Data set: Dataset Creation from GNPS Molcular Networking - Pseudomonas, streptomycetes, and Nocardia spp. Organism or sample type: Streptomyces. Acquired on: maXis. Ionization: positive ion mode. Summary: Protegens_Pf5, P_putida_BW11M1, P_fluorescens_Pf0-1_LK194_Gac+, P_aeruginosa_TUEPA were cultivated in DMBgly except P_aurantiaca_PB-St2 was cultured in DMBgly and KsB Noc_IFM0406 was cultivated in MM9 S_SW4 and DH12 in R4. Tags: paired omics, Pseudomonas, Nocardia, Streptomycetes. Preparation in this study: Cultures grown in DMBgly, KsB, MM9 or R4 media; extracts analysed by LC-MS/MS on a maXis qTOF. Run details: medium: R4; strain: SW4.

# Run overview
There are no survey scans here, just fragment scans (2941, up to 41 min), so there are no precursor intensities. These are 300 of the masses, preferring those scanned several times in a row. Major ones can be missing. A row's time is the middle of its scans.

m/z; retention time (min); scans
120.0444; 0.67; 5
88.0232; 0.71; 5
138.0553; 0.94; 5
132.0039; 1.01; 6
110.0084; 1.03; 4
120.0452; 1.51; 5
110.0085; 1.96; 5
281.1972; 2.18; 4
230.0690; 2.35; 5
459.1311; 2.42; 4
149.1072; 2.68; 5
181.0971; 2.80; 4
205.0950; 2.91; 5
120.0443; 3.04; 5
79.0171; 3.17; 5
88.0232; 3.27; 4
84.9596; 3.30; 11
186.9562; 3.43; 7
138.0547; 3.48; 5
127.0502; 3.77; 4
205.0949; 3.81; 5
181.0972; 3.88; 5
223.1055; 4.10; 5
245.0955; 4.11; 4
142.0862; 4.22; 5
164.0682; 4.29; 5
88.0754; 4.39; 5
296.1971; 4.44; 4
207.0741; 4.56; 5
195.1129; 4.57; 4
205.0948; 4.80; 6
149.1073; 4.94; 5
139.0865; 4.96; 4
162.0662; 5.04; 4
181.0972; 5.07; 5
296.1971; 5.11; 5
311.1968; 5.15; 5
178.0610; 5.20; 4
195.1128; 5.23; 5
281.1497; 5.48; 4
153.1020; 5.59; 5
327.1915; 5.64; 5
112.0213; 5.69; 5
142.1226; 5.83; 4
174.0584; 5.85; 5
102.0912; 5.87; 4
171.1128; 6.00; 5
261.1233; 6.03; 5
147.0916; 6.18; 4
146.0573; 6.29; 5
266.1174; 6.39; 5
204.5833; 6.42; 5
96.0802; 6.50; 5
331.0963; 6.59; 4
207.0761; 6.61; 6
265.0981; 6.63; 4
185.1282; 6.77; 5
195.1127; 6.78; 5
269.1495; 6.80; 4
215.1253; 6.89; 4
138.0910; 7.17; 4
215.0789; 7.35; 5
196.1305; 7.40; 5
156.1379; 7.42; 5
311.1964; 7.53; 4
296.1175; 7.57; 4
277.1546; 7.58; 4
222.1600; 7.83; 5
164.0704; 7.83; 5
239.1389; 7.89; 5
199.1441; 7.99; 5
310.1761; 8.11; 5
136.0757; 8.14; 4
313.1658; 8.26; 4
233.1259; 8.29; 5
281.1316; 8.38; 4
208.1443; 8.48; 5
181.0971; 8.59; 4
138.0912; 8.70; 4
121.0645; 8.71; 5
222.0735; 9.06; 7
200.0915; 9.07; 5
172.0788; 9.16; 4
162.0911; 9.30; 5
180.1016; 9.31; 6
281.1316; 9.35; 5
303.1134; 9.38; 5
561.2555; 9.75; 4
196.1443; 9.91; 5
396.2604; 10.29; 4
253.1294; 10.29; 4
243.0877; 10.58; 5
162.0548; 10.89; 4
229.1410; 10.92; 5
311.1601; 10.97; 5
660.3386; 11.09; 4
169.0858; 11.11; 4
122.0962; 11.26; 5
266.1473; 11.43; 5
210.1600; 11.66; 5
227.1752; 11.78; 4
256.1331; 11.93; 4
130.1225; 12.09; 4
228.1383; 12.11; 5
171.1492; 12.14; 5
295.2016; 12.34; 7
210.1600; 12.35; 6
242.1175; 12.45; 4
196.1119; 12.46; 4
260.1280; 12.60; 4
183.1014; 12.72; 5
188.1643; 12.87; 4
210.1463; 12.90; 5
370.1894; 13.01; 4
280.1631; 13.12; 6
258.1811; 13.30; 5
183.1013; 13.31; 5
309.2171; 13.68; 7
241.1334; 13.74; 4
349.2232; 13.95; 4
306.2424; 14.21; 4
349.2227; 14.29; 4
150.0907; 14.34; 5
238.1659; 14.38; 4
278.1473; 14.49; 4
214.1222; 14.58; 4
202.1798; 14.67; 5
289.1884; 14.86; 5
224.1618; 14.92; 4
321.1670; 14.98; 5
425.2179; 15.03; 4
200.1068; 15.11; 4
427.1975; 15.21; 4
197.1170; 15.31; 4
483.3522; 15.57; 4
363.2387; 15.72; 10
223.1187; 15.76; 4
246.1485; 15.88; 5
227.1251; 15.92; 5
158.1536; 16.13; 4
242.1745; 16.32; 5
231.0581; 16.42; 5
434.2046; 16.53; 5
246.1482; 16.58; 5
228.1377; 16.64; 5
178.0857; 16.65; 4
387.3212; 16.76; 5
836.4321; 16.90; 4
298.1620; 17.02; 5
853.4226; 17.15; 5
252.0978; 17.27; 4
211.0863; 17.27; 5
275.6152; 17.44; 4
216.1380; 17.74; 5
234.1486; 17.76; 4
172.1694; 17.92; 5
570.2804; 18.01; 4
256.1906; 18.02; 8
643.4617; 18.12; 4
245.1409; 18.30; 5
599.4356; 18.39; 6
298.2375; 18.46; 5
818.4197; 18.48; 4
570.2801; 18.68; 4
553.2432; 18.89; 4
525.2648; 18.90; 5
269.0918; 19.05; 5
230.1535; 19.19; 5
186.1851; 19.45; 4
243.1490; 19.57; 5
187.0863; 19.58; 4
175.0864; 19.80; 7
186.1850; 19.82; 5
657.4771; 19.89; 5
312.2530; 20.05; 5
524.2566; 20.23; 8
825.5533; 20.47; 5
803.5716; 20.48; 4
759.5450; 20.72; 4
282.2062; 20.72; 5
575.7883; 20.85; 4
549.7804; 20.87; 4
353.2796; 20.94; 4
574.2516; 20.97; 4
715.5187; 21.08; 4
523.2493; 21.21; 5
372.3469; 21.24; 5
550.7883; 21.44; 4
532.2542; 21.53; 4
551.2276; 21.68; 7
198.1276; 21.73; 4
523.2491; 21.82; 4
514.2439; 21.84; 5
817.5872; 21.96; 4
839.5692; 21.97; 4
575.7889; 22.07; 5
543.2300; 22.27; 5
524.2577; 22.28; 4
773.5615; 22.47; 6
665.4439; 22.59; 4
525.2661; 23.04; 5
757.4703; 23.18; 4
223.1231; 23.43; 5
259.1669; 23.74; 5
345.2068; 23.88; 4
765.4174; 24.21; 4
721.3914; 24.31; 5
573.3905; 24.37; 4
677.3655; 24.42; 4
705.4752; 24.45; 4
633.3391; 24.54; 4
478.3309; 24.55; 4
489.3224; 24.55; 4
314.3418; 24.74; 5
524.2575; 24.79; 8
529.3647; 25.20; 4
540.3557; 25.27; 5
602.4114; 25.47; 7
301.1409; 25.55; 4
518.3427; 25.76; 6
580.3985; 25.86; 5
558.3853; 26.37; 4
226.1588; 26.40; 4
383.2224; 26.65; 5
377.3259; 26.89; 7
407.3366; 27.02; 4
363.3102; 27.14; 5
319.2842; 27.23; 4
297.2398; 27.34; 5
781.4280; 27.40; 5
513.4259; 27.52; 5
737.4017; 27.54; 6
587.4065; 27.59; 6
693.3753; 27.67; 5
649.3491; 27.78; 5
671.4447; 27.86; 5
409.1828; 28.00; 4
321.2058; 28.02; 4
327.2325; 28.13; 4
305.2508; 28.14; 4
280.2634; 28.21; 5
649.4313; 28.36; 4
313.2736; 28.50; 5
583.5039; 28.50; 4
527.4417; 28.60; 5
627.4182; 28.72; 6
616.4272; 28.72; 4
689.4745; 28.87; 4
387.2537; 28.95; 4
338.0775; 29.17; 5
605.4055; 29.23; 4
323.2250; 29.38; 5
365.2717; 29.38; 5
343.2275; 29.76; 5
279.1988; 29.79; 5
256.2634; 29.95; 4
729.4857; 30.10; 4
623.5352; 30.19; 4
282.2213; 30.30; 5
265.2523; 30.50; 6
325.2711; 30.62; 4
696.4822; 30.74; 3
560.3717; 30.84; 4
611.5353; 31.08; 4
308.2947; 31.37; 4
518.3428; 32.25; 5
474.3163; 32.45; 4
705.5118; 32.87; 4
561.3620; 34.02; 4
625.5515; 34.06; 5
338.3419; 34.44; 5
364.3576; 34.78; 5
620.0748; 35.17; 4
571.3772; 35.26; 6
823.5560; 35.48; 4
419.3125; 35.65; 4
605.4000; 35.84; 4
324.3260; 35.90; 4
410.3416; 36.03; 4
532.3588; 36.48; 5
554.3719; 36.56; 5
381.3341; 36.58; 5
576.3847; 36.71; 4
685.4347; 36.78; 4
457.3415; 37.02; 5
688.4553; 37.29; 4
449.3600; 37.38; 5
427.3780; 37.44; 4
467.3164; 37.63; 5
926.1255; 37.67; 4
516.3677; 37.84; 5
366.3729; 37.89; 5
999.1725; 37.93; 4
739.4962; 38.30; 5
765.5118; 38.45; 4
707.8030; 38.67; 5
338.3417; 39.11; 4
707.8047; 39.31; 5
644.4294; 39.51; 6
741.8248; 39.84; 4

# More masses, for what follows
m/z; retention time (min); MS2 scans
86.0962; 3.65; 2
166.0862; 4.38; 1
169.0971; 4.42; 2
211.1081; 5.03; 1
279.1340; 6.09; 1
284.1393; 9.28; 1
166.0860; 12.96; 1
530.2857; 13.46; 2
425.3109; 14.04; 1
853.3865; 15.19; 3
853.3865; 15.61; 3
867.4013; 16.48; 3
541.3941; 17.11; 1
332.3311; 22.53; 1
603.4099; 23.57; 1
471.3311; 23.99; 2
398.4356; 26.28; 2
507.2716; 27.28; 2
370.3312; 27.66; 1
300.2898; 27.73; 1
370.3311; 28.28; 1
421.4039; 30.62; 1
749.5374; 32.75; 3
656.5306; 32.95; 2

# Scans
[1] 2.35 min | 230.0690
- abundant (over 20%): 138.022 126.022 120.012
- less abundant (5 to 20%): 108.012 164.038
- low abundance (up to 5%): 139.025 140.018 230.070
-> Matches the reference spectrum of TES. Formula C6H15NO6S, ion [M+H]+, structure O=S(=O)(O)CCNC(CO)(CO)CO. Belongs to Organic sulfonic acids and derivatives.
Assigned peaks: 108.012 C2H6NO2S+ | 120.012 C3H6NO2S+ | 126.022 C2H8NO3S+ | 138.022 C3H8NO3S+ loss of C3H8O3 | 164.038 C5H10NO3S+ | 230.070 C6H16NO6S+ (precursor)

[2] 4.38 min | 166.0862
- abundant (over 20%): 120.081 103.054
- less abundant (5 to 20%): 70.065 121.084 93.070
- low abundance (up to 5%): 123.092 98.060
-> Tentative: Phenylalanine (C9H11NO2, [M+H]+), NC(Cc1ccccc1)C(=O)O, or a close isomer. (Organic acids and derivatives > Carboxylic acids and derivatives).
Assigned peaks: 93.070 C7H9+ loss of C2H3NO2 | 103.054 C8H7+ loss of CH5NO2 | 120.081 C8H10N+ loss of CH2O2

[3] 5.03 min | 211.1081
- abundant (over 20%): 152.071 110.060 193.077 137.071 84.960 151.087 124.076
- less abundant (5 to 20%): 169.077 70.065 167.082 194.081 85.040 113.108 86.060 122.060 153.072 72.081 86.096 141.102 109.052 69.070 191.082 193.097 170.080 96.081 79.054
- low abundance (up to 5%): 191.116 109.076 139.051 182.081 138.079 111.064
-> Tentatively Diacetamate, CC(=O)Nc1ccc(OC(C)=O)cc1 (C10H11NO3, [M+NH4]+).
Candidates for C10H11NO3 [M+NH4]+, with the chance of each: Diacetamate, CC(=O)Nc1ccc(OC(C)=O)cc1, p=0.58 | not listed, p=0.42
Assigned peaks: 69.070 C5H9+ | 70.065 C4H8N+ | 72.081 C4H10N+ | 79.054 C6H7+ | 85.040 C3H5N2O+ | 86.060 C4H8NO+ | 86.096 C5H12N+ | 96.081 C6H10N+ | 109.076 C6H9N2+ | 110.060 C6H8NO+ | 113.108 C6H13N2+ loss of C4H2O3 | 122.060 C7H8NO+ loss of C3H7NO2 | 124.076 C7H10NO+ loss of C3H5NO2 | 137.071 C7H9N2O+ loss of C3H6O2 | 139.051 C6H7N2O2+ loss of C4H8O | 141.102 C7H13N2O+ loss of C3H2O2 | 151.087 C8H11N2O+ loss of C2H4O2 | 152.071 C8H10NO2+ loss of C2H5NO | 167.082 C8H11N2O2+ loss of C2H4O | 182.081 C9H12NO3+ loss of CH3N | 193.097 C10H13N2O2+ loss of H2O

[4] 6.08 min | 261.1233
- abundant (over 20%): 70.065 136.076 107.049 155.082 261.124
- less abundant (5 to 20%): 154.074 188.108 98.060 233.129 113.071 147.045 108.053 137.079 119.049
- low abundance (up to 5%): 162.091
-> [M+H]+, C14H16N2O3, O=C1C(Cc2ccc(O)cc2)N=C(O)C2CCCN12, cyclo(tyrosyl-prolyl) [level 2]. Compound class: Carboxylic acids and derivatives.
Assigned peaks: 70.065 C4H8N+ pyrrolinium (proline/pyrrolidine immonium) | 98.060 C5H8NO+ | 107.049 C7H7O+ hydroxybenzyl | 113.071 C5H9N2O+ | 119.049 C8H7O+ | 136.076 C8H10NO+ tyrosine immonium | 147.045 C9H7O2+ | 154.074 C7H10N2O2+• | 155.082 C7H11N2O2+ (piece *C1N=C(O)C2CCCN2C1=O) | 188.108 C12H14NO+ loss of C2H3NO2 | 233.129 C13H17N2O2+ loss of CO | 261.124 C14H17N2O3+ (precursor)

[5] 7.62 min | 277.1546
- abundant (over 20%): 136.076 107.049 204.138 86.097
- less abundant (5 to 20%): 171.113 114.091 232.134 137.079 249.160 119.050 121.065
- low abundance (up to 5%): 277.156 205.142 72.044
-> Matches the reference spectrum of Cyclo(Tyr-Leu). Formula C15H20N2O3, ion [M+H]+, structure CC(C)CC1NC(=O)C(Cc2ccc(O)cc2)NC1=O. No standard was run, so an isomer is possible. Compound class: Carboxylic acids and derivatives.
Assigned peaks: 72.044 C3H6NO+ | 86.097 C5H12N+ | 107.049 C7H7O+ | 114.091 C6H12NO+ | 119.050 C8H7O+ | 121.065 C8H9O+ | 136.076 C8H10NO+ | 171.113 C8H15N2O2+ | 204.138 C13H18NO+ loss of C2H3NO2 | 232.134 C14H18NO2+ loss of CH3NO | 249.160 C14H21N2O2+ loss of CO | 277.156 C15H21N2O3+ (precursor)

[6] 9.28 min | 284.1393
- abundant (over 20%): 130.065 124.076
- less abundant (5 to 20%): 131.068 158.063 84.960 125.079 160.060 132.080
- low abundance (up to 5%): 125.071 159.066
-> Tentatively cyclo(L-Trp-L-Pro), O=C1NC(Cc2c[nH]c3ccccc23)C(=O)N2CCCC12 or a related isomer (C16H17N3O2, [M+H]+). Likely class: Carboxylic acids and derivatives.
Assigned peaks: 124.076 C7H10NO+ | 125.071 C6H9N2O+ | 130.065 C9H8N+

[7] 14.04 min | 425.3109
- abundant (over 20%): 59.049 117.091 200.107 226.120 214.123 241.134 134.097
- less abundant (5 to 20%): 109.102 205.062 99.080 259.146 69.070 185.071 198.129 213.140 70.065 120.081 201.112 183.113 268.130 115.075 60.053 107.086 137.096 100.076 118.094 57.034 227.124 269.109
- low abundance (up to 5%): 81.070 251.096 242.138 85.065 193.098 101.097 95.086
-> Likely PPG (7), CC(O)COC(C)COC(C)COC(C)COC(C)COC(C)COC(C)CO (C21H44O8, [M+H]+). Likely class: Organooxygen compounds.
Candidates for C21H44O8 [M+H]+, with the chance of each: PPG (7), CC(O)COC(C)COC(C)COC(C)COC(C)COC(C)COC(C)CO, p=0.83 | CC(O)COCC(C)OCC(C)OCC(C)OCC(C)OCC(C)OCC(C)O, p=0.07 | not listed, p=0.10
Assigned peaks: 57.034 C3H5O+ | 59.049 C3H7O+ | 69.070 C5H9+ | 81.070 C6H9+ | 85.065 C5H9O+ | 95.086 C7H11+ | 99.080 C6H11O+ | 107.086 C8H11+ | 109.102 C8H13+ | 115.075 C6H11O2+ | 117.091 C6H13O2+ | 137.096 C9H13O+ | 226.120 C12H18O4+•

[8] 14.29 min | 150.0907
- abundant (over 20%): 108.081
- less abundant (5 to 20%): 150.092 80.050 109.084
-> Tentatively 5-acetyl-2,3-dihydro-1H-pyrrolizine, CC(=O)c1ccc2n1CCC2 (C9H11NO, [M+H]+).
Candidates for C9H11NO [M+H]+, with the chance of each: 5-acetyl-2,3-dihydro-1H-pyrrolizine, CC(=O)c1ccc2n1CCC2, p=0.51 | not listed, p=0.49
Assigned peaks: 80.050 C5H6N+ loss of C4H6O | 108.081 C7H10N+ loss of C2H2O | 150.092 C9H12NO+ (precursor)

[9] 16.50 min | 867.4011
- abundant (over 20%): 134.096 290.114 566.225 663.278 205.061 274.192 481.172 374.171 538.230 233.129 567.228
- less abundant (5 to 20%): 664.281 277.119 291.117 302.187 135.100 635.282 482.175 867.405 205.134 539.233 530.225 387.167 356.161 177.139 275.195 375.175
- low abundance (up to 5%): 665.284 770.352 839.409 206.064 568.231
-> Formula C45H54N8O10, ion [M+H]+. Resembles Pristinamycin IA (CCC1NC(=O)C(NC(=O)c2ncccc2O)C(C)OC(=O)C(c2ccccc2)NC(=O)C2CC(=O)CCN2C(=O)C(Cc2ccc(N(C)C)cc2)N(C)C(=O)C2CCCN2C1=O) but not peak for peak; possibly an isomer. Compound class: Organic acids and derivatives / Peptidomimetics.
Assigned peaks: 134.096 C9H12N+ | 177.139 C11H17N2+ | 205.061 C10H9N2O3+ | 205.134 C12H17N2O+ | 233.129 C13H17N2O2+ | 274.192 C16H24N3O+ | 277.119 C14H17N2O4+ | 290.114 C14H16N3O4+ | 302.187 C17H24N3O2+ | 356.161 C19H22N3O4+ | 374.171 C19H24N3O5+ | 538.230 C27H32N5O7+ | 566.225 C28H32N5O8+ | 867.405 C45H55N8O10+ (precursor)

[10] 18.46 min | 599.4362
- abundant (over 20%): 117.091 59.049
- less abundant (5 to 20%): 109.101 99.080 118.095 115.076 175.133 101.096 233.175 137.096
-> Formula C30H62O11, ion [M+H]+. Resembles PPG (10) (CC(O)COC(C)COC(C)COC(C)COC(C)COC(C)COC(C)COC(C)COC(C)COC(C)CO) but not peak for peak; possibly an isomer. Belongs to Organooxygen compounds.
Assigned peaks: 59.049 C3H7O+ | 99.080 C6H11O+ | 101.096 C6H13O+ | 115.076 C6H11O2+ | 117.091 C6H13O2+ | 175.133 C9H19O3+ | 233.175 C12H25O4+

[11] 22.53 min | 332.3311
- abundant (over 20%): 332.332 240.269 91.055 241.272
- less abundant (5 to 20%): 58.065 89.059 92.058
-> Benzyl-dimethyl-tetradecylammonium, CCCCCCCCCCCCCC[N+](C)(C)Cc1ccccc1 or a close isomer (C23H42N, [M]+). Likely class: Benzene and substituted derivatives.
Assigned peaks: 58.065 C3H8N+ | 91.055 C7H7+ | 240.269 C16H34N+ loss of C7H8 | 332.332 C23H42N+ (precursor)

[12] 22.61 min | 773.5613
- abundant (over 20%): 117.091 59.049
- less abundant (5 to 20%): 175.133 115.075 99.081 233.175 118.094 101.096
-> Tentatively CC(O)COC(C)COC(C)COC(C)COC(C)COC(C)COC(C)COC(C)COC(C)COC(C)COC(C)COC(C)COC(C)CO (C39H80O14, [M+H]+). Likely class: Organooxygen compounds.
Candidates for C39H80O14 [M+H]+, with the chance of each: CC(O)COC(C)COC(C)COC(C)COC(C)COC(C)COC(C)COC(C)COC(C)COC(C)COC(C)COC(C)COC(C)CO, p=0.61 | not listed, p=0.39
Assigned peaks: 59.049 C3H7O+ | 99.081 C6H11O+ | 101.096 C6H13O+ | 115.075 C6H11O2+ | 117.091 C6H13O2+ | 175.133 C9H19O3+ | 233.175 C12H25O4+

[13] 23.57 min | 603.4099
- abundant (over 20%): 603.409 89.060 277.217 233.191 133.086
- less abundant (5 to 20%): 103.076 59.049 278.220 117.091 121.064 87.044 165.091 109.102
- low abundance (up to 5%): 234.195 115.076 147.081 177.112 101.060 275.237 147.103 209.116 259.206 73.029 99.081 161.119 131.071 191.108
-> Tentatively Igepal CA, CC(C)(C)CC(C)(C)c1ccc(OCCOCCOCCOCCOCCOCCOCCOCCOCCO)cc1 (C32H58O10, [M+H]+). Likely class: Benzene and substituted derivatives.
Candidates for C32H58O10 [M+H]+, with the chance of each: Igepal CA, CC(C)(C)CC(C)(C)c1ccc(OCCOCCOCCOCCOCCOCCOCCOCCOCCO)cc1, p=0.52 | not listed, p=0.48
Assigned peaks: 59.049 C3H7O+ | 73.029 C3H5O2+ | 87.044 C4H7O2+ | 89.060 C4H9O2+ | 99.081 C6H11O+ | 101.060 C5H9O2+ | 103.076 C5H11O2+ | 109.102 C8H13+ | 115.076 C6H11O2+ | 117.091 C6H13O2+ | 121.064 C8H9O+ | 131.071 C6H11O3+ | 133.086 C6H13O3+ | 147.081 C10H11O+ | 147.103 C7H15O3+ | 165.091 C10H13O2+ | 177.112 C8H17O4+ | 233.191 C16H25O+ | 259.206 C18H27O+ | 275.237 C19H31O+ | 277.217 C18H29O2+ | 603.409 C32H59O10+ (precursor)

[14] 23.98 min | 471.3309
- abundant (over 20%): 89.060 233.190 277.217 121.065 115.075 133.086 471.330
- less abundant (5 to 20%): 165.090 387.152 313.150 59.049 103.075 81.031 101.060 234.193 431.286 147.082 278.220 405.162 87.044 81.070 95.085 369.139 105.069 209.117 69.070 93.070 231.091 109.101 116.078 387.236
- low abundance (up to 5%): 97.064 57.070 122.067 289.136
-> Tentatively CC(C)(C)CC(C)(C)c1ccc(OCCOCCOCCOCCOCCOCCO)cc1 (C26H46O7, [M+H]+).
Candidates for C26H46O7 [M+H]+, with the chance of each: CC(C)(C)CC(C)(C)c1ccc(OCCOCCOCCOCCOCCOCCO)cc1, p=0.52 | CCCCCCCCc1ccc(OCCOCCOCCOCCOCCOCCO)cc1, p=0.09 | not listed, p=0.39
Assigned peaks: 57.070 C4H9+ | 59.049 C3H7O+ | 69.070 C5H9+ | 81.070 C6H9+ | 87.044 C4H7O2+ | 93.070 C7H9+ | 97.064 C6H9O+ | 101.060 C5H9O2+ | 103.075 C5H11O2+ | 105.069 C8H9+ | 109.101 C8H13+ | 115.075 C6H11O2+ | 121.065 C8H9O+ | 233.190 C16H25O+ | 277.217 C18H29O2+ | 471.330 C26H47O7+ (precursor)

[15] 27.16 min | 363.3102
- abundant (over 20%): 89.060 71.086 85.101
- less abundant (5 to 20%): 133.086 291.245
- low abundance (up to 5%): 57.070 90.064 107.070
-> [M+H]+ of C20H42O5; probably 3,6,9,12-Tetraoxatetracosan-1-ol, CCCCCCCCCCCCOCCOCCOCCOCCO or a near isomer. Likely class: Organooxygen compounds.
Assigned peaks: 57.070 C4H9+ | 71.086 C5H11+ | 85.101 C6H13+ | 107.070 C4H11O3+

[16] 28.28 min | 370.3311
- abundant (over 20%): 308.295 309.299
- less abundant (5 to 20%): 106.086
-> Tentatively the lipid FA 18:1 amide of 2-(2-aminoethoxy)ethanol (C22H43NO3, [M+H]+).
Assigned peaks: 106.086 C4H12NO2+ | 308.295 C20H38NO+ loss of C2H6O2

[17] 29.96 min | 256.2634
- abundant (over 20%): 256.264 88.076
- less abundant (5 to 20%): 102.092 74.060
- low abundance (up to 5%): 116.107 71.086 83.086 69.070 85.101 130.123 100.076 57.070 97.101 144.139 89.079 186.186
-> Level 2: Palmitamide | C16H33NO | [M+H]+ | CCCCCCCCCCCCCCCC(N)=O Chain, branch and double-bond positions are not determined. Compound class: Fatty Acyls.
Assigned peaks: 57.070 C4H9+ | 69.070 C5H9+ | 71.086 C5H11+ | 74.060 C3H8NO+ | 83.086 C6H11+ | 85.101 C6H13+ | 88.076 C4H10NO+ | 97.101 C7H13+ | 100.076 C5H10NO+ | 102.092 C5H12NO+ | 116.107 C6H14NO+ | 130.123 C7H16NO+ | 144.139 C8H18NO+ | 186.186 C11H24NO+ loss of C5H10 | 256.264 C16H34NO+ (precursor)

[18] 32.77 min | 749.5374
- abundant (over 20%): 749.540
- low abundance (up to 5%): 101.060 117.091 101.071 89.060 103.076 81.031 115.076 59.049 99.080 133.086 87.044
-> Tentatively CCCCCCCCCCCCCCCCOCCOCCOCCOCCOCCOCCOCCOCCOCCOCCOCCO or a related isomer (C38H78O12, [M+Na]+). Likely class: Organooxygen compounds. This ion alone may not settle the call.
Assigned peaks: 59.049 C3H7O+ | 81.031 C3H6NaO+ | 87.044 C4H7O2+ | 89.060 C4H9O2+ | 99.080 C6H11O+ | 101.060 C5H9O2+ | 103.076 C5H11O2+ | 115.076 C6H11O2+ | 117.091 C6H13O2+ | 133.086 C6H13O3+ | 749.540 C38H78NaO12+ (precursor)

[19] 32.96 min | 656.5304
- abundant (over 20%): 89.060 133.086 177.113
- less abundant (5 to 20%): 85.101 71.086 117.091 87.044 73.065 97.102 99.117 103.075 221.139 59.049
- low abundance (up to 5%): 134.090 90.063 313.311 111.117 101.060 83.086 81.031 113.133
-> Tentatively CCCCCCCCCCCCCCCCOCCOCCOCCOCCOCCOCCOCCOCCOCCO or a related isomer (C34H70O10, [M+NH4]+). Likely class: Organooxygen compounds.
Assigned peaks: 59.049 C3H7O+ | 71.086 C5H11+ | 73.065 C4H9O+ | 83.086 C6H11+ | 85.101 C6H13+ | 87.044 C4H7O2+ | 97.102 C7H13+ | 99.117 C7H15+ | 101.060 C5H9O2+ | 103.075 C5H11O2+ | 111.117 C8H15+ | 113.133 C8H17+ | 117.091 C6H13O2+ | 313.311 C20H41O2+

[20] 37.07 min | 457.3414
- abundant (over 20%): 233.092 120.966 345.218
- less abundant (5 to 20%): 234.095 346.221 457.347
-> Level 2: Tris(2-ethylhexyl)phosphate | C24H51O4P | [M+Na]+ | CCCCC(CC)COP(=O)(OCC(CC)CCCC)OCC(CC)CCCC.
Assigned peaks: 233.092 C8H19NaO4P+ | 345.218 C16H35NaO4P+ | 457.347 C24H51NaO4P+ (precursor)

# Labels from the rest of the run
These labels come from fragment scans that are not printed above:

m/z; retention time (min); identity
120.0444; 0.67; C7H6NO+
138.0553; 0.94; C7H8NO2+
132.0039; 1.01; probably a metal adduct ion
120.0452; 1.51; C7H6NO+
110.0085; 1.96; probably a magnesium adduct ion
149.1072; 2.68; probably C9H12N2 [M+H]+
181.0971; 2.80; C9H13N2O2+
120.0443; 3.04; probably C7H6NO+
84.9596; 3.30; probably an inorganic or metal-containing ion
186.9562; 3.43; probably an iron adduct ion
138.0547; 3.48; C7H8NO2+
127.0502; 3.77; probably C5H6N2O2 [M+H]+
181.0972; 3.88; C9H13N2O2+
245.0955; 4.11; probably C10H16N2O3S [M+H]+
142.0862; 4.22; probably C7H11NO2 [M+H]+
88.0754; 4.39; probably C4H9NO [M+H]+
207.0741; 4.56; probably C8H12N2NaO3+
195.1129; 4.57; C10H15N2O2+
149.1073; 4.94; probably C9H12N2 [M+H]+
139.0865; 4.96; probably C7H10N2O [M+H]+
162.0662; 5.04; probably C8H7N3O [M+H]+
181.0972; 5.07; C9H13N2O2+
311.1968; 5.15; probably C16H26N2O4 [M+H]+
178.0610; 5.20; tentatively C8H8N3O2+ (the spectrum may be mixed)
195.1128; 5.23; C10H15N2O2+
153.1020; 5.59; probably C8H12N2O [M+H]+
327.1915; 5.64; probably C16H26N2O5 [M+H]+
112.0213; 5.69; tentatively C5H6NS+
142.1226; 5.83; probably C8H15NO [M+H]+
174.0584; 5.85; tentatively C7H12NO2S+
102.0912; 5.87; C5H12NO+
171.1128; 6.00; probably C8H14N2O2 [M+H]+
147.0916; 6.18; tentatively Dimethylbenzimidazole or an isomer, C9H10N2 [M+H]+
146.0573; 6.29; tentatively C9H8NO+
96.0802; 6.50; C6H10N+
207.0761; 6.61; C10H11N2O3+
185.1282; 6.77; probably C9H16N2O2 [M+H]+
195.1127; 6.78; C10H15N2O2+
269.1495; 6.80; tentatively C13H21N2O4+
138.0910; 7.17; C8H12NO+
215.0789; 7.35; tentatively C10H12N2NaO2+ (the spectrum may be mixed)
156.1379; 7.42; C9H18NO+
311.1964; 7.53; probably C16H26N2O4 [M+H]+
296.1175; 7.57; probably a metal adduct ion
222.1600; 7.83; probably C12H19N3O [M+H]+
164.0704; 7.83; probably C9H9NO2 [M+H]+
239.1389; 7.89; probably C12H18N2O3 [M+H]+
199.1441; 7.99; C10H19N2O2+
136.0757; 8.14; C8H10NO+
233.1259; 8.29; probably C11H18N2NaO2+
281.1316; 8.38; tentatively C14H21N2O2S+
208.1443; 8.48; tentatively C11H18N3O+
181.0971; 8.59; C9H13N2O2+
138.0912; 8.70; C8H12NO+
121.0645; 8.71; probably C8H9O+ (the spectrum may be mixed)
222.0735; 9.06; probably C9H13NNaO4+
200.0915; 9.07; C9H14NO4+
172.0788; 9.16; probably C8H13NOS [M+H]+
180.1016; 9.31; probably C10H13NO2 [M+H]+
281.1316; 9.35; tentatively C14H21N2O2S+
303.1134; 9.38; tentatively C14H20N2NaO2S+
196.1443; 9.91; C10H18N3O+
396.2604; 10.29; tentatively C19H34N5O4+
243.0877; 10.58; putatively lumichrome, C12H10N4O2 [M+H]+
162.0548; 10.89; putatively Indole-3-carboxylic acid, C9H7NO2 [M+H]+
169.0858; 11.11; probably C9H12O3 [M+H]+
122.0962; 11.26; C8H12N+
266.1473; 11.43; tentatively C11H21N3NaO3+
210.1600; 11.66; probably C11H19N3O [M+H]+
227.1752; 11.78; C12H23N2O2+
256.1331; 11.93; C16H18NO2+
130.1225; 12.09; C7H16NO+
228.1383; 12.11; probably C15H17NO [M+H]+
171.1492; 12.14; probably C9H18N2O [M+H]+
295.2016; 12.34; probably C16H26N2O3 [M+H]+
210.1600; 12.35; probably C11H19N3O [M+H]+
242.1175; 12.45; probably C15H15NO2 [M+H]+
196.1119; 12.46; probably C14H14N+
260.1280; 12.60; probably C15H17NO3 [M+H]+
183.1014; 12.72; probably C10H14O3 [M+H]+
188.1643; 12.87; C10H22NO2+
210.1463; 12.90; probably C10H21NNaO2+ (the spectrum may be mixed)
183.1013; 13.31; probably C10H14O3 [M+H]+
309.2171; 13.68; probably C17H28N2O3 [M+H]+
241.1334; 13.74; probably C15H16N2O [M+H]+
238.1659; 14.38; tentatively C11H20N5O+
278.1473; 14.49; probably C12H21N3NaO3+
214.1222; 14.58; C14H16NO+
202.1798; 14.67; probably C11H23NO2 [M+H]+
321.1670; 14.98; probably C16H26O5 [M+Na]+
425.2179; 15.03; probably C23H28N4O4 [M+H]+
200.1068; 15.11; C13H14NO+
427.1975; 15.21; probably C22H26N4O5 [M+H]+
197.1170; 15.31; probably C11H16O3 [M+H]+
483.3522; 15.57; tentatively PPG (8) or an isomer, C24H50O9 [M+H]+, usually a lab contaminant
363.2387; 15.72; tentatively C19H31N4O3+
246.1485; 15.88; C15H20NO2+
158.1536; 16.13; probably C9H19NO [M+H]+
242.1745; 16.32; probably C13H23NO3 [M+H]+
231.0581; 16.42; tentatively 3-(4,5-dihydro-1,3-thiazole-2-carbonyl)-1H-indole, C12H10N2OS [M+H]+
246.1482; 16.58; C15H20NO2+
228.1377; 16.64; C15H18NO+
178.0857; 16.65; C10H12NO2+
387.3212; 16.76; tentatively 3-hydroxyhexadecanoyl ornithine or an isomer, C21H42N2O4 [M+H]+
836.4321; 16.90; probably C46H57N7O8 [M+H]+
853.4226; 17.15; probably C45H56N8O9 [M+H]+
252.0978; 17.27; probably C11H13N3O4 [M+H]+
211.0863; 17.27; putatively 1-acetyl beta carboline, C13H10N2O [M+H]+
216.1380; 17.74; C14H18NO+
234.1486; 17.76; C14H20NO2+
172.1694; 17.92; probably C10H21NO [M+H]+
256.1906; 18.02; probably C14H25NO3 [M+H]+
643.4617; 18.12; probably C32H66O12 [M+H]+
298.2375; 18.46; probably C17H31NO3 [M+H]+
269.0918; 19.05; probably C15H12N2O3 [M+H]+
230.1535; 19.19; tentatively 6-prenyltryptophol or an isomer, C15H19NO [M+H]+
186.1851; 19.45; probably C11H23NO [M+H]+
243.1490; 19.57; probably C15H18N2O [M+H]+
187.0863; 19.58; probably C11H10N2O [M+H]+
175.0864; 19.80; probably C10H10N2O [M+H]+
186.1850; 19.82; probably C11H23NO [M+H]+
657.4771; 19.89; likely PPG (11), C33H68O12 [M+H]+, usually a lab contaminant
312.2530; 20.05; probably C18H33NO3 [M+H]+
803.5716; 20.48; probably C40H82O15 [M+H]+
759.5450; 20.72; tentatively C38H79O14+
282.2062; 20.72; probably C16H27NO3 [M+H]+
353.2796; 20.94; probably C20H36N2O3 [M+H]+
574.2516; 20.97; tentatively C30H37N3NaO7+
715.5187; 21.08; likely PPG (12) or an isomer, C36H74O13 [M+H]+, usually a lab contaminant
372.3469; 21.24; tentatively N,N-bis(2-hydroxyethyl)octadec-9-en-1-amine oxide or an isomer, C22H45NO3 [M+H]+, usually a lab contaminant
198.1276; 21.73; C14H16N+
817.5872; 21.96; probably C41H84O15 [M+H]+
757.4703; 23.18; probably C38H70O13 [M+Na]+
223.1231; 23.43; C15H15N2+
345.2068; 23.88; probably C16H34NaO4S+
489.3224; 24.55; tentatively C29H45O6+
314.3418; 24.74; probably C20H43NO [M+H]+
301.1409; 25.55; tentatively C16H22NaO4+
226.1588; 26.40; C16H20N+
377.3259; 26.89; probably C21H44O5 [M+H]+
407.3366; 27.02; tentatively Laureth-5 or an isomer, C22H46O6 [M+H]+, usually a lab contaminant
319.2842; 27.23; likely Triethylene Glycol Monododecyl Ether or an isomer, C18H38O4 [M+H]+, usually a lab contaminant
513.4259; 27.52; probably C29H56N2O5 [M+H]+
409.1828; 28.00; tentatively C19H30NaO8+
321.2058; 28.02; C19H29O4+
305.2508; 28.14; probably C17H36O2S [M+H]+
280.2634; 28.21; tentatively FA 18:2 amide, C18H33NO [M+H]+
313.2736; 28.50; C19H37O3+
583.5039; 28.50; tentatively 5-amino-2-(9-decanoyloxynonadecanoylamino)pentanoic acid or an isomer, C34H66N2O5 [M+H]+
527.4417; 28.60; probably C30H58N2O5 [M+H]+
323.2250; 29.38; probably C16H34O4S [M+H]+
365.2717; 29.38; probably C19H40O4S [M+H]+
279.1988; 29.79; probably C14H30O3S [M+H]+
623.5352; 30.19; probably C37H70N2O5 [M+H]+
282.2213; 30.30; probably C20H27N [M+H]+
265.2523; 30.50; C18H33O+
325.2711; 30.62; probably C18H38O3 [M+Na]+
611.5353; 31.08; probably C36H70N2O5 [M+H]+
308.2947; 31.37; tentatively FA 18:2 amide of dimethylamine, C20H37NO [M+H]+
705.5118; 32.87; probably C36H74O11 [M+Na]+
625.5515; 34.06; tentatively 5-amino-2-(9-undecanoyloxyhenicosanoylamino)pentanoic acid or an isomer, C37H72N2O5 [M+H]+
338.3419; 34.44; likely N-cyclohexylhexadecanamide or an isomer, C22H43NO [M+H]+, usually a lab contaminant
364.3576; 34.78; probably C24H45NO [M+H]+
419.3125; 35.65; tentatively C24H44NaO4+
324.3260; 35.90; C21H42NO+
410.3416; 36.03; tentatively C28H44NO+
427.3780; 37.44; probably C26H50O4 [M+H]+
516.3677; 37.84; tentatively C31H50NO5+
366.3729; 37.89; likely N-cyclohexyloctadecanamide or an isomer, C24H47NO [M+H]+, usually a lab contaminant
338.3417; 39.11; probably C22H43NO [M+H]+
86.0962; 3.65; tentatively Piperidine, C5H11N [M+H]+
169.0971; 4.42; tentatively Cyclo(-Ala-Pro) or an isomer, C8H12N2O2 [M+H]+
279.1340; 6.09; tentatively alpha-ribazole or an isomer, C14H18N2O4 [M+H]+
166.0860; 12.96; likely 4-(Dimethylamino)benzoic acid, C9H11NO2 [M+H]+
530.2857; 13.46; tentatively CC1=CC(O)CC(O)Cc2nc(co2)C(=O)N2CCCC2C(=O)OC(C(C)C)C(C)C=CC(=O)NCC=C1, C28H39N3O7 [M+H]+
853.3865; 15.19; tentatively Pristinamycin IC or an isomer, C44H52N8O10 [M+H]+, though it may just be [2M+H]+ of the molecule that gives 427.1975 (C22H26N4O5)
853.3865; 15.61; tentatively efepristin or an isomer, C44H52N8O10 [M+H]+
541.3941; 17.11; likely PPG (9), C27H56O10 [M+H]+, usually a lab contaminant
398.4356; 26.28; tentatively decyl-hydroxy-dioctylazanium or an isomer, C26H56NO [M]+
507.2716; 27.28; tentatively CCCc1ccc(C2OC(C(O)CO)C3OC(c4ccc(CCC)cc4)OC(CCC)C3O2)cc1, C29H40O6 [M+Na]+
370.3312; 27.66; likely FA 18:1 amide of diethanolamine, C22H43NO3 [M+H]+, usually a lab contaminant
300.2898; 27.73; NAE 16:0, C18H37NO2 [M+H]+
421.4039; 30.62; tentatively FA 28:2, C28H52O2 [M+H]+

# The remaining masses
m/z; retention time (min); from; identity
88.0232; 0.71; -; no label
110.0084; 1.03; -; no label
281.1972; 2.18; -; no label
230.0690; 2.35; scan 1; putatively TES, C6H15NO6S [M+H]+, usually a lab contaminant
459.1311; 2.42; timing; probably [2M+H]+ of the molecule that gives 230.0690 (putatively TES), usually a lab contaminant
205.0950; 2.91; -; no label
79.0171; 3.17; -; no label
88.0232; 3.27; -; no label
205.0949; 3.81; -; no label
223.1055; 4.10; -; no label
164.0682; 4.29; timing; probably [M+Na]+ of the molecule that gives 142.0862 (C7H11NO2)
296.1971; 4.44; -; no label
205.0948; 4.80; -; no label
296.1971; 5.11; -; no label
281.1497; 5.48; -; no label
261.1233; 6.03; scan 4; putatively cyclo(tyrosyl-prolyl), C14H16N2O3 [M+H]+
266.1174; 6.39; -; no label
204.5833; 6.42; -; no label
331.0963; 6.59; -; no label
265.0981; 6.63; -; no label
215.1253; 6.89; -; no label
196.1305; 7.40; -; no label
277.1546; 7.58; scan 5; putatively Cyclo(Tyr-Leu) or an isomer, C15H20N2O3 [M+H]+
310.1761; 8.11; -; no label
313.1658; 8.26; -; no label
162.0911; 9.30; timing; probably [M+H-H2O]+ of the molecule that gives 180.1016 (C10H13NO2)
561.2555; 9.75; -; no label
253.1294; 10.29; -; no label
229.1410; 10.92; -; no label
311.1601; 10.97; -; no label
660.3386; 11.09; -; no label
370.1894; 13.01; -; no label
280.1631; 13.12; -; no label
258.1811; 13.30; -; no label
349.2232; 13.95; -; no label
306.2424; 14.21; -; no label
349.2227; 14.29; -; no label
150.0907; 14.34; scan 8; tentatively 5-acetyl-2,3-dihydro-1H-pyrrolizine, C9H11NO [M+H]+
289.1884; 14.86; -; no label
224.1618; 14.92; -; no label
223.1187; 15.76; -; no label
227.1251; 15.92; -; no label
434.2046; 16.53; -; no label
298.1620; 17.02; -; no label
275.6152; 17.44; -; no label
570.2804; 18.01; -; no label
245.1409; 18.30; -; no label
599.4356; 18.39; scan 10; tentatively PPG (10) or an isomer, C30H62O11 [M+H]+, usually a lab contaminant
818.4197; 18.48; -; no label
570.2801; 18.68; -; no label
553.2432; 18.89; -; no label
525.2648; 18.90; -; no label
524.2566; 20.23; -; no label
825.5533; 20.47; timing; probably [M+Na]+ of the molecule that gives 803.5716 (C40H82O15)
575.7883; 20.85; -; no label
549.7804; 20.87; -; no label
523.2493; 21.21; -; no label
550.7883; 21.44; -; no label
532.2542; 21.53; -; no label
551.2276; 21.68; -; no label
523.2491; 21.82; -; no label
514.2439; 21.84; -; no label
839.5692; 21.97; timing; probably [M+Na]+ of the molecule that gives 817.5872 (C41H84O15)
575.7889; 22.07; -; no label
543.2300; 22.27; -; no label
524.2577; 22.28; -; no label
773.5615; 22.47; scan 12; tentatively CC(O)COC(C)COC(C)COC(C)COC(C)COC(C)COC(C)COC(C)COC(C)COC(C)COC(C)COC(C)COC(C)CO, C39H80O14 [M+H]+, usually a lab contaminant
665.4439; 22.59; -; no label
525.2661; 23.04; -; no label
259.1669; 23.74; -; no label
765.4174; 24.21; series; likely an ethoxylated polymer, in a series 44.026 Da apart in neutral mass
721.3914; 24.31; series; likely an ethoxylated polymer, in a series 44.026 Da apart in neutral mass
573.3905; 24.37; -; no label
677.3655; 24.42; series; likely an ethoxylated polymer, in a series 44.026 Da apart in neutral mass
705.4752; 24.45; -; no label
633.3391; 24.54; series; likely an ethoxylated polymer, in a series 44.026 Da apart in neutral mass
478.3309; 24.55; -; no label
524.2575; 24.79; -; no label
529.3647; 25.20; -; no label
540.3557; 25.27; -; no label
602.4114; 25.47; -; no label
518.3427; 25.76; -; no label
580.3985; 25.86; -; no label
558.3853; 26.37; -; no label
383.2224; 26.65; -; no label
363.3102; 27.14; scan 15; likely 3,6,9,12-Tetraoxatetracosan-1-ol or an isomer, C20H42O5 [M+H]+, usually a lab contaminant
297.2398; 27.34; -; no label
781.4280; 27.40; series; likely an ethoxylated polymer, in a series 44.026 Da apart in neutral mass
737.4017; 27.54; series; likely an ethoxylated polymer, in a series 44.026 Da apart in neutral mass
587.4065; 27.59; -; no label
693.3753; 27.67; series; likely an ethoxylated polymer, in a series 44.026 Da apart in neutral mass
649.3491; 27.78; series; likely an ethoxylated polymer, in a series 44.026 Da apart in neutral mass
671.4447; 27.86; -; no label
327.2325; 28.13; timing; probably [M+Na]+ of the molecule that gives 305.2508 (C17H36O2S)
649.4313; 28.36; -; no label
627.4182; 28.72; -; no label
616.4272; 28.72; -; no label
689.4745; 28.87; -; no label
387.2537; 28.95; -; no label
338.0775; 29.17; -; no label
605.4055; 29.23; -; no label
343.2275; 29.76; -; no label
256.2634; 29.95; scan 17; putatively Palmitamide or an isomer, C16H33NO [M+H]+, usually a lab contaminant
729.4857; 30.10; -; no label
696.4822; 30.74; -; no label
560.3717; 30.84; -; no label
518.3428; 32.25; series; likely an ethoxylated polymer, in a series 44.026 Da apart in neutral mass
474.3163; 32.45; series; likely an ethoxylated polymer, in a series 44.026 Da apart in neutral mass
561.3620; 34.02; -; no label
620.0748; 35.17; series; likely an ethoxylated polymer, in a series 44.026 Da apart in neutral mass
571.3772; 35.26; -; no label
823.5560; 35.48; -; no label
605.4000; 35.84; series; likely an ethoxylated polymer, in a series 44.026 Da apart in neutral mass
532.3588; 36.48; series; likely an ethoxylated polymer, in a series 44.026 Da apart in neutral mass
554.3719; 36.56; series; likely an ethoxylated polymer, in a series 44.026 Da apart in neutral mass
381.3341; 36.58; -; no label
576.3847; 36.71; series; likely an ethoxylated polymer, in a series 44.026 Da apart in neutral mass
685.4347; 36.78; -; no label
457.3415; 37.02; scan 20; putatively Tris(2-ethylhexyl)phosphate, C24H51O4P [M+Na]+, usually a lab contaminant
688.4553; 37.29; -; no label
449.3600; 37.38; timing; probably [M+Na]+ of the molecule that gives 427.3780 (C26H50O4)
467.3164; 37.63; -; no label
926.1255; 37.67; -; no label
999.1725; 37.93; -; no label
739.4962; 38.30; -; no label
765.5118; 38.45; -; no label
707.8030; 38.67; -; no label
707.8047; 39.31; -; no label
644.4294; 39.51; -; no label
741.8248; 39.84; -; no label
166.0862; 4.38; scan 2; tentatively Phenylalanine or an isomer, C9H11NO2 [M+H]+
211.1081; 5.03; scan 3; tentatively Diacetamate, C10H11NO3 [M+NH4]+
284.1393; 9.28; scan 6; tentatively cyclo(L-Trp-L-Pro) or an isomer, C16H17N3O2 [M+H]+
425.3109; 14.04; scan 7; likely PPG (7), C21H44O8 [M+H]+, usually a lab contaminant
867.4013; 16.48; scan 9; tentatively Pristinamycin IA or an isomer, C45H54N8O10 [M+H]+
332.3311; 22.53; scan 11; Benzyl-dimethyl-tetradecylammonium or an isomer, C23H42N [M]+, usually a lab contaminant
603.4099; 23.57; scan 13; tentatively Igepal CA, C32H58O10 [M+H]+, usually a lab contaminant
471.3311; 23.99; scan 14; tentatively CC(C)(C)CC(C)(C)c1ccc(OCCOCCOCCOCCOCCOCCO)cc1, C26H46O7 [M+H]+, usually a lab contaminant
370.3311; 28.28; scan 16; tentatively FA 18:1 amide of 2-(2-aminoethoxy)ethanol, C22H43NO3 [M+H]+, usually a lab contaminant
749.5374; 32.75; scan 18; tentatively CCCCCCCCCCCCCCCCOCCOCCOCCOCCOCCOCCOCCOCCOCCOCCOCCO or an isomer, C38H78O12 [M+Na]+, usually a lab contaminant
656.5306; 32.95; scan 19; tentatively CCCCCCCCCCCCCCCCOCCOCCOCCOCCOCCOCCOCCOCCOCCO or an isomer, C34H70O10 [M+NH4]+, usually a lab contaminant

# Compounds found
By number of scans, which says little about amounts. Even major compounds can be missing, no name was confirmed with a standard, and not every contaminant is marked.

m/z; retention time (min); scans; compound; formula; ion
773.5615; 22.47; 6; tentatively CC(O)COC(C)COC(C)COC(C)COC(C)COC(C)COC(C)COC(C)COC(C)COC(C)COC(C)COC(C)COC(C)CO, usually a lab contaminant; C39H80O14; [M+H]+
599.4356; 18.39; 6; tentatively PPG (10) or an isomer, usually a lab contaminant; C30H62O11; [M+H]+
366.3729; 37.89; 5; likely N-cyclohexyloctadecanamide or an isomer, usually a lab contaminant; C24H47NO; [M+H]+
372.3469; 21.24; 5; tentatively N,N-bis(2-hydroxyethyl)octadec-9-en-1-amine oxide or an isomer, usually a lab contaminant; C22H45NO3; [M+H]+
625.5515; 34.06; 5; tentatively 5-amino-2-(9-undecanoyloxyhenicosanoylamino)pentanoic acid or an isomer; C37H72N2O5; [M+H]+
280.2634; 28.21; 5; tentatively FA 18:2 amide; C18H33NO; [M+H]+
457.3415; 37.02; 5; putatively Tris(2-ethylhexyl)phosphate, usually a lab contaminant; C24H51O4P; [M+Na]+
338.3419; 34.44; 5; likely N-cyclohexylhexadecanamide or an isomer, usually a lab contaminant; C22H43NO; [M+H]+
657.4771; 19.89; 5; likely PPG (11), usually a lab contaminant; C33H68O12; [M+H]+
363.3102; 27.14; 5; likely 3,6,9,12-Tetraoxatetracosan-1-ol or an isomer, usually a lab contaminant; C20H42O5; [M+H]+
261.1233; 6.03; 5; putatively cyclo(tyrosyl-prolyl); C14H16N2O3; [M+H]+
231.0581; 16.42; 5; tentatively 3-(4,5-dihydro-1,3-thiazole-2-carbonyl)-1H-indole; C12H10N2OS; [M+H]+
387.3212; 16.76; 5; tentatively 3-hydroxyhexadecanoyl ornithine or an isomer; C21H42N2O4; [M+H]+
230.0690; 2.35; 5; putatively TES, usually a lab contaminant; C6H15NO6S; [M+H]+
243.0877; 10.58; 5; putatively lumichrome; C12H10N4O2; [M+H]+
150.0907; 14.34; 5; tentatively 5-acetyl-2,3-dihydro-1H-pyrrolizine; C9H11NO; [M+H]+
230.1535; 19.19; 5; tentatively 6-prenyltryptophol or an isomer; C15H19NO; [M+H]+
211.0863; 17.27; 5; putatively 1-acetyl beta carboline; C13H10N2O; [M+H]+
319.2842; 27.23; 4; likely Triethylene Glycol Monododecyl Ether or an isomer, usually a lab contaminant; C18H38O4; [M+H]+
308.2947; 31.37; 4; tentatively FA 18:2 amide of dimethylamine; C20H37NO; [M+H]+
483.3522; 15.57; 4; tentatively PPG (8) or an isomer, usually a lab contaminant; C24H50O9; [M+H]+
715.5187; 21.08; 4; likely PPG (12) or an isomer, usually a lab contaminant; C36H74O13; [M+H]+
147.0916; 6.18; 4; tentatively Dimethylbenzimidazole or an isomer; C9H10N2; [M+H]+
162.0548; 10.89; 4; putatively Indole-3-carboxylic acid; C9H7NO2; [M+H]+
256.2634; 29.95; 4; putatively Palmitamide or an isomer, usually a lab contaminant; C16H33NO; [M+H]+
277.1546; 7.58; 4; putatively Cyclo(Tyr-Leu) or an isomer; C15H20N2O3; [M+H]+
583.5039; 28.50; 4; tentatively 5-amino-2-(9-decanoyloxynonadecanoylamino)pentanoic acid or an isomer; C34H66N2O5; [M+H]+
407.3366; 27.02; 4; tentatively Laureth-5 or an isomer, usually a lab contaminant; C22H46O6; [M+H]+
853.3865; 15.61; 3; tentatively efepristin or an isomer; C44H52N8O10; [M+H]+
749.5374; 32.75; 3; tentatively CCCCCCCCCCCCCCCCOCCOCCOCCOCCOCCOCCOCCOCCOCCOCCOCCO or an isomer, usually a lab contaminant; C38H78O12; [M+Na]+
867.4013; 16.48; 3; tentatively Pristinamycin IA or an isomer; C45H54N8O10; [M+H]+
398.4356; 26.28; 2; tentatively decyl-hydroxy-dioctylazanium or an isomer; C26H56NO; [M]+
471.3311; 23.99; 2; tentatively CC(C)(C)CC(C)(C)c1ccc(OCCOCCOCCOCCOCCOCCO)cc1, usually a lab contaminant; C26H46O7; [M+H]+
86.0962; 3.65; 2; tentatively Piperidine; C5H11N; [M+H]+
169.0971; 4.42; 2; tentatively Cyclo(-Ala-Pro) or an isomer; C8H12N2O2; [M+H]+
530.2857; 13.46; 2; tentatively CC1=CC(O)CC(O)Cc2nc(co2)C(=O)N2CCCC2C(=O)OC(C(C)C)C(C)C=CC(=O)NCC=C1; C28H39N3O7; [M+H]+
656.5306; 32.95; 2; tentatively CCCCCCCCCCCCCCCCOCCOCCOCCOCCOCCOCCOCCOCCOCCO or an isomer, usually a lab contaminant; C34H70O10; [M+NH4]+
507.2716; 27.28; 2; tentatively CCCc1ccc(C2OC(C(O)CO)C3OC(c4ccc(CCC)cc4)OC(CCC)C3O2)cc1; C29H40O6; [M+Na]+
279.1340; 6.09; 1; tentatively alpha-ribazole or an isomer; C14H18N2O4; [M+H]+
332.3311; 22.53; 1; Benzyl-dimethyl-tetradecylammonium or an isomer, usually a lab contaminant; C23H42N; [M]+
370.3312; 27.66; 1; likely FA 18:1 amide of diethanolamine, usually a lab contaminant; C22H43NO3; [M+H]+
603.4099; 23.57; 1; tentatively Igepal CA, usually a lab contaminant; C32H58O10; [M+H]+
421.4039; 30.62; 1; tentatively FA 28:2; C28H52O2; [M+H]+
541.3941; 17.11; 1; likely PPG (9), usually a lab contaminant; C27H56O10; [M+H]+
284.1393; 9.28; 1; tentatively cyclo(L-Trp-L-Pro) or an isomer; C16H17N3O2; [M+H]+
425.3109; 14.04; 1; likely PPG (7), usually a lab contaminant; C21H44O8; [M+H]+
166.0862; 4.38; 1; tentatively Phenylalanine or an isomer; C9H11NO2; [M+H]+
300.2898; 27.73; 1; NAE 16:0; C18H37NO2; [M+H]+
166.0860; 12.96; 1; likely 4-(Dimethylamino)benzoic acid; C9H11NO2; [M+H]+
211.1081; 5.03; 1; tentatively Diacetamate; C10H11NO3; [M+NH4]+
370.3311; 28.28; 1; tentatively FA 18:1 amide of 2-(2-aminoethoxy)ethanol, usually a lab contaminant; C22H43NO3; [M+H]+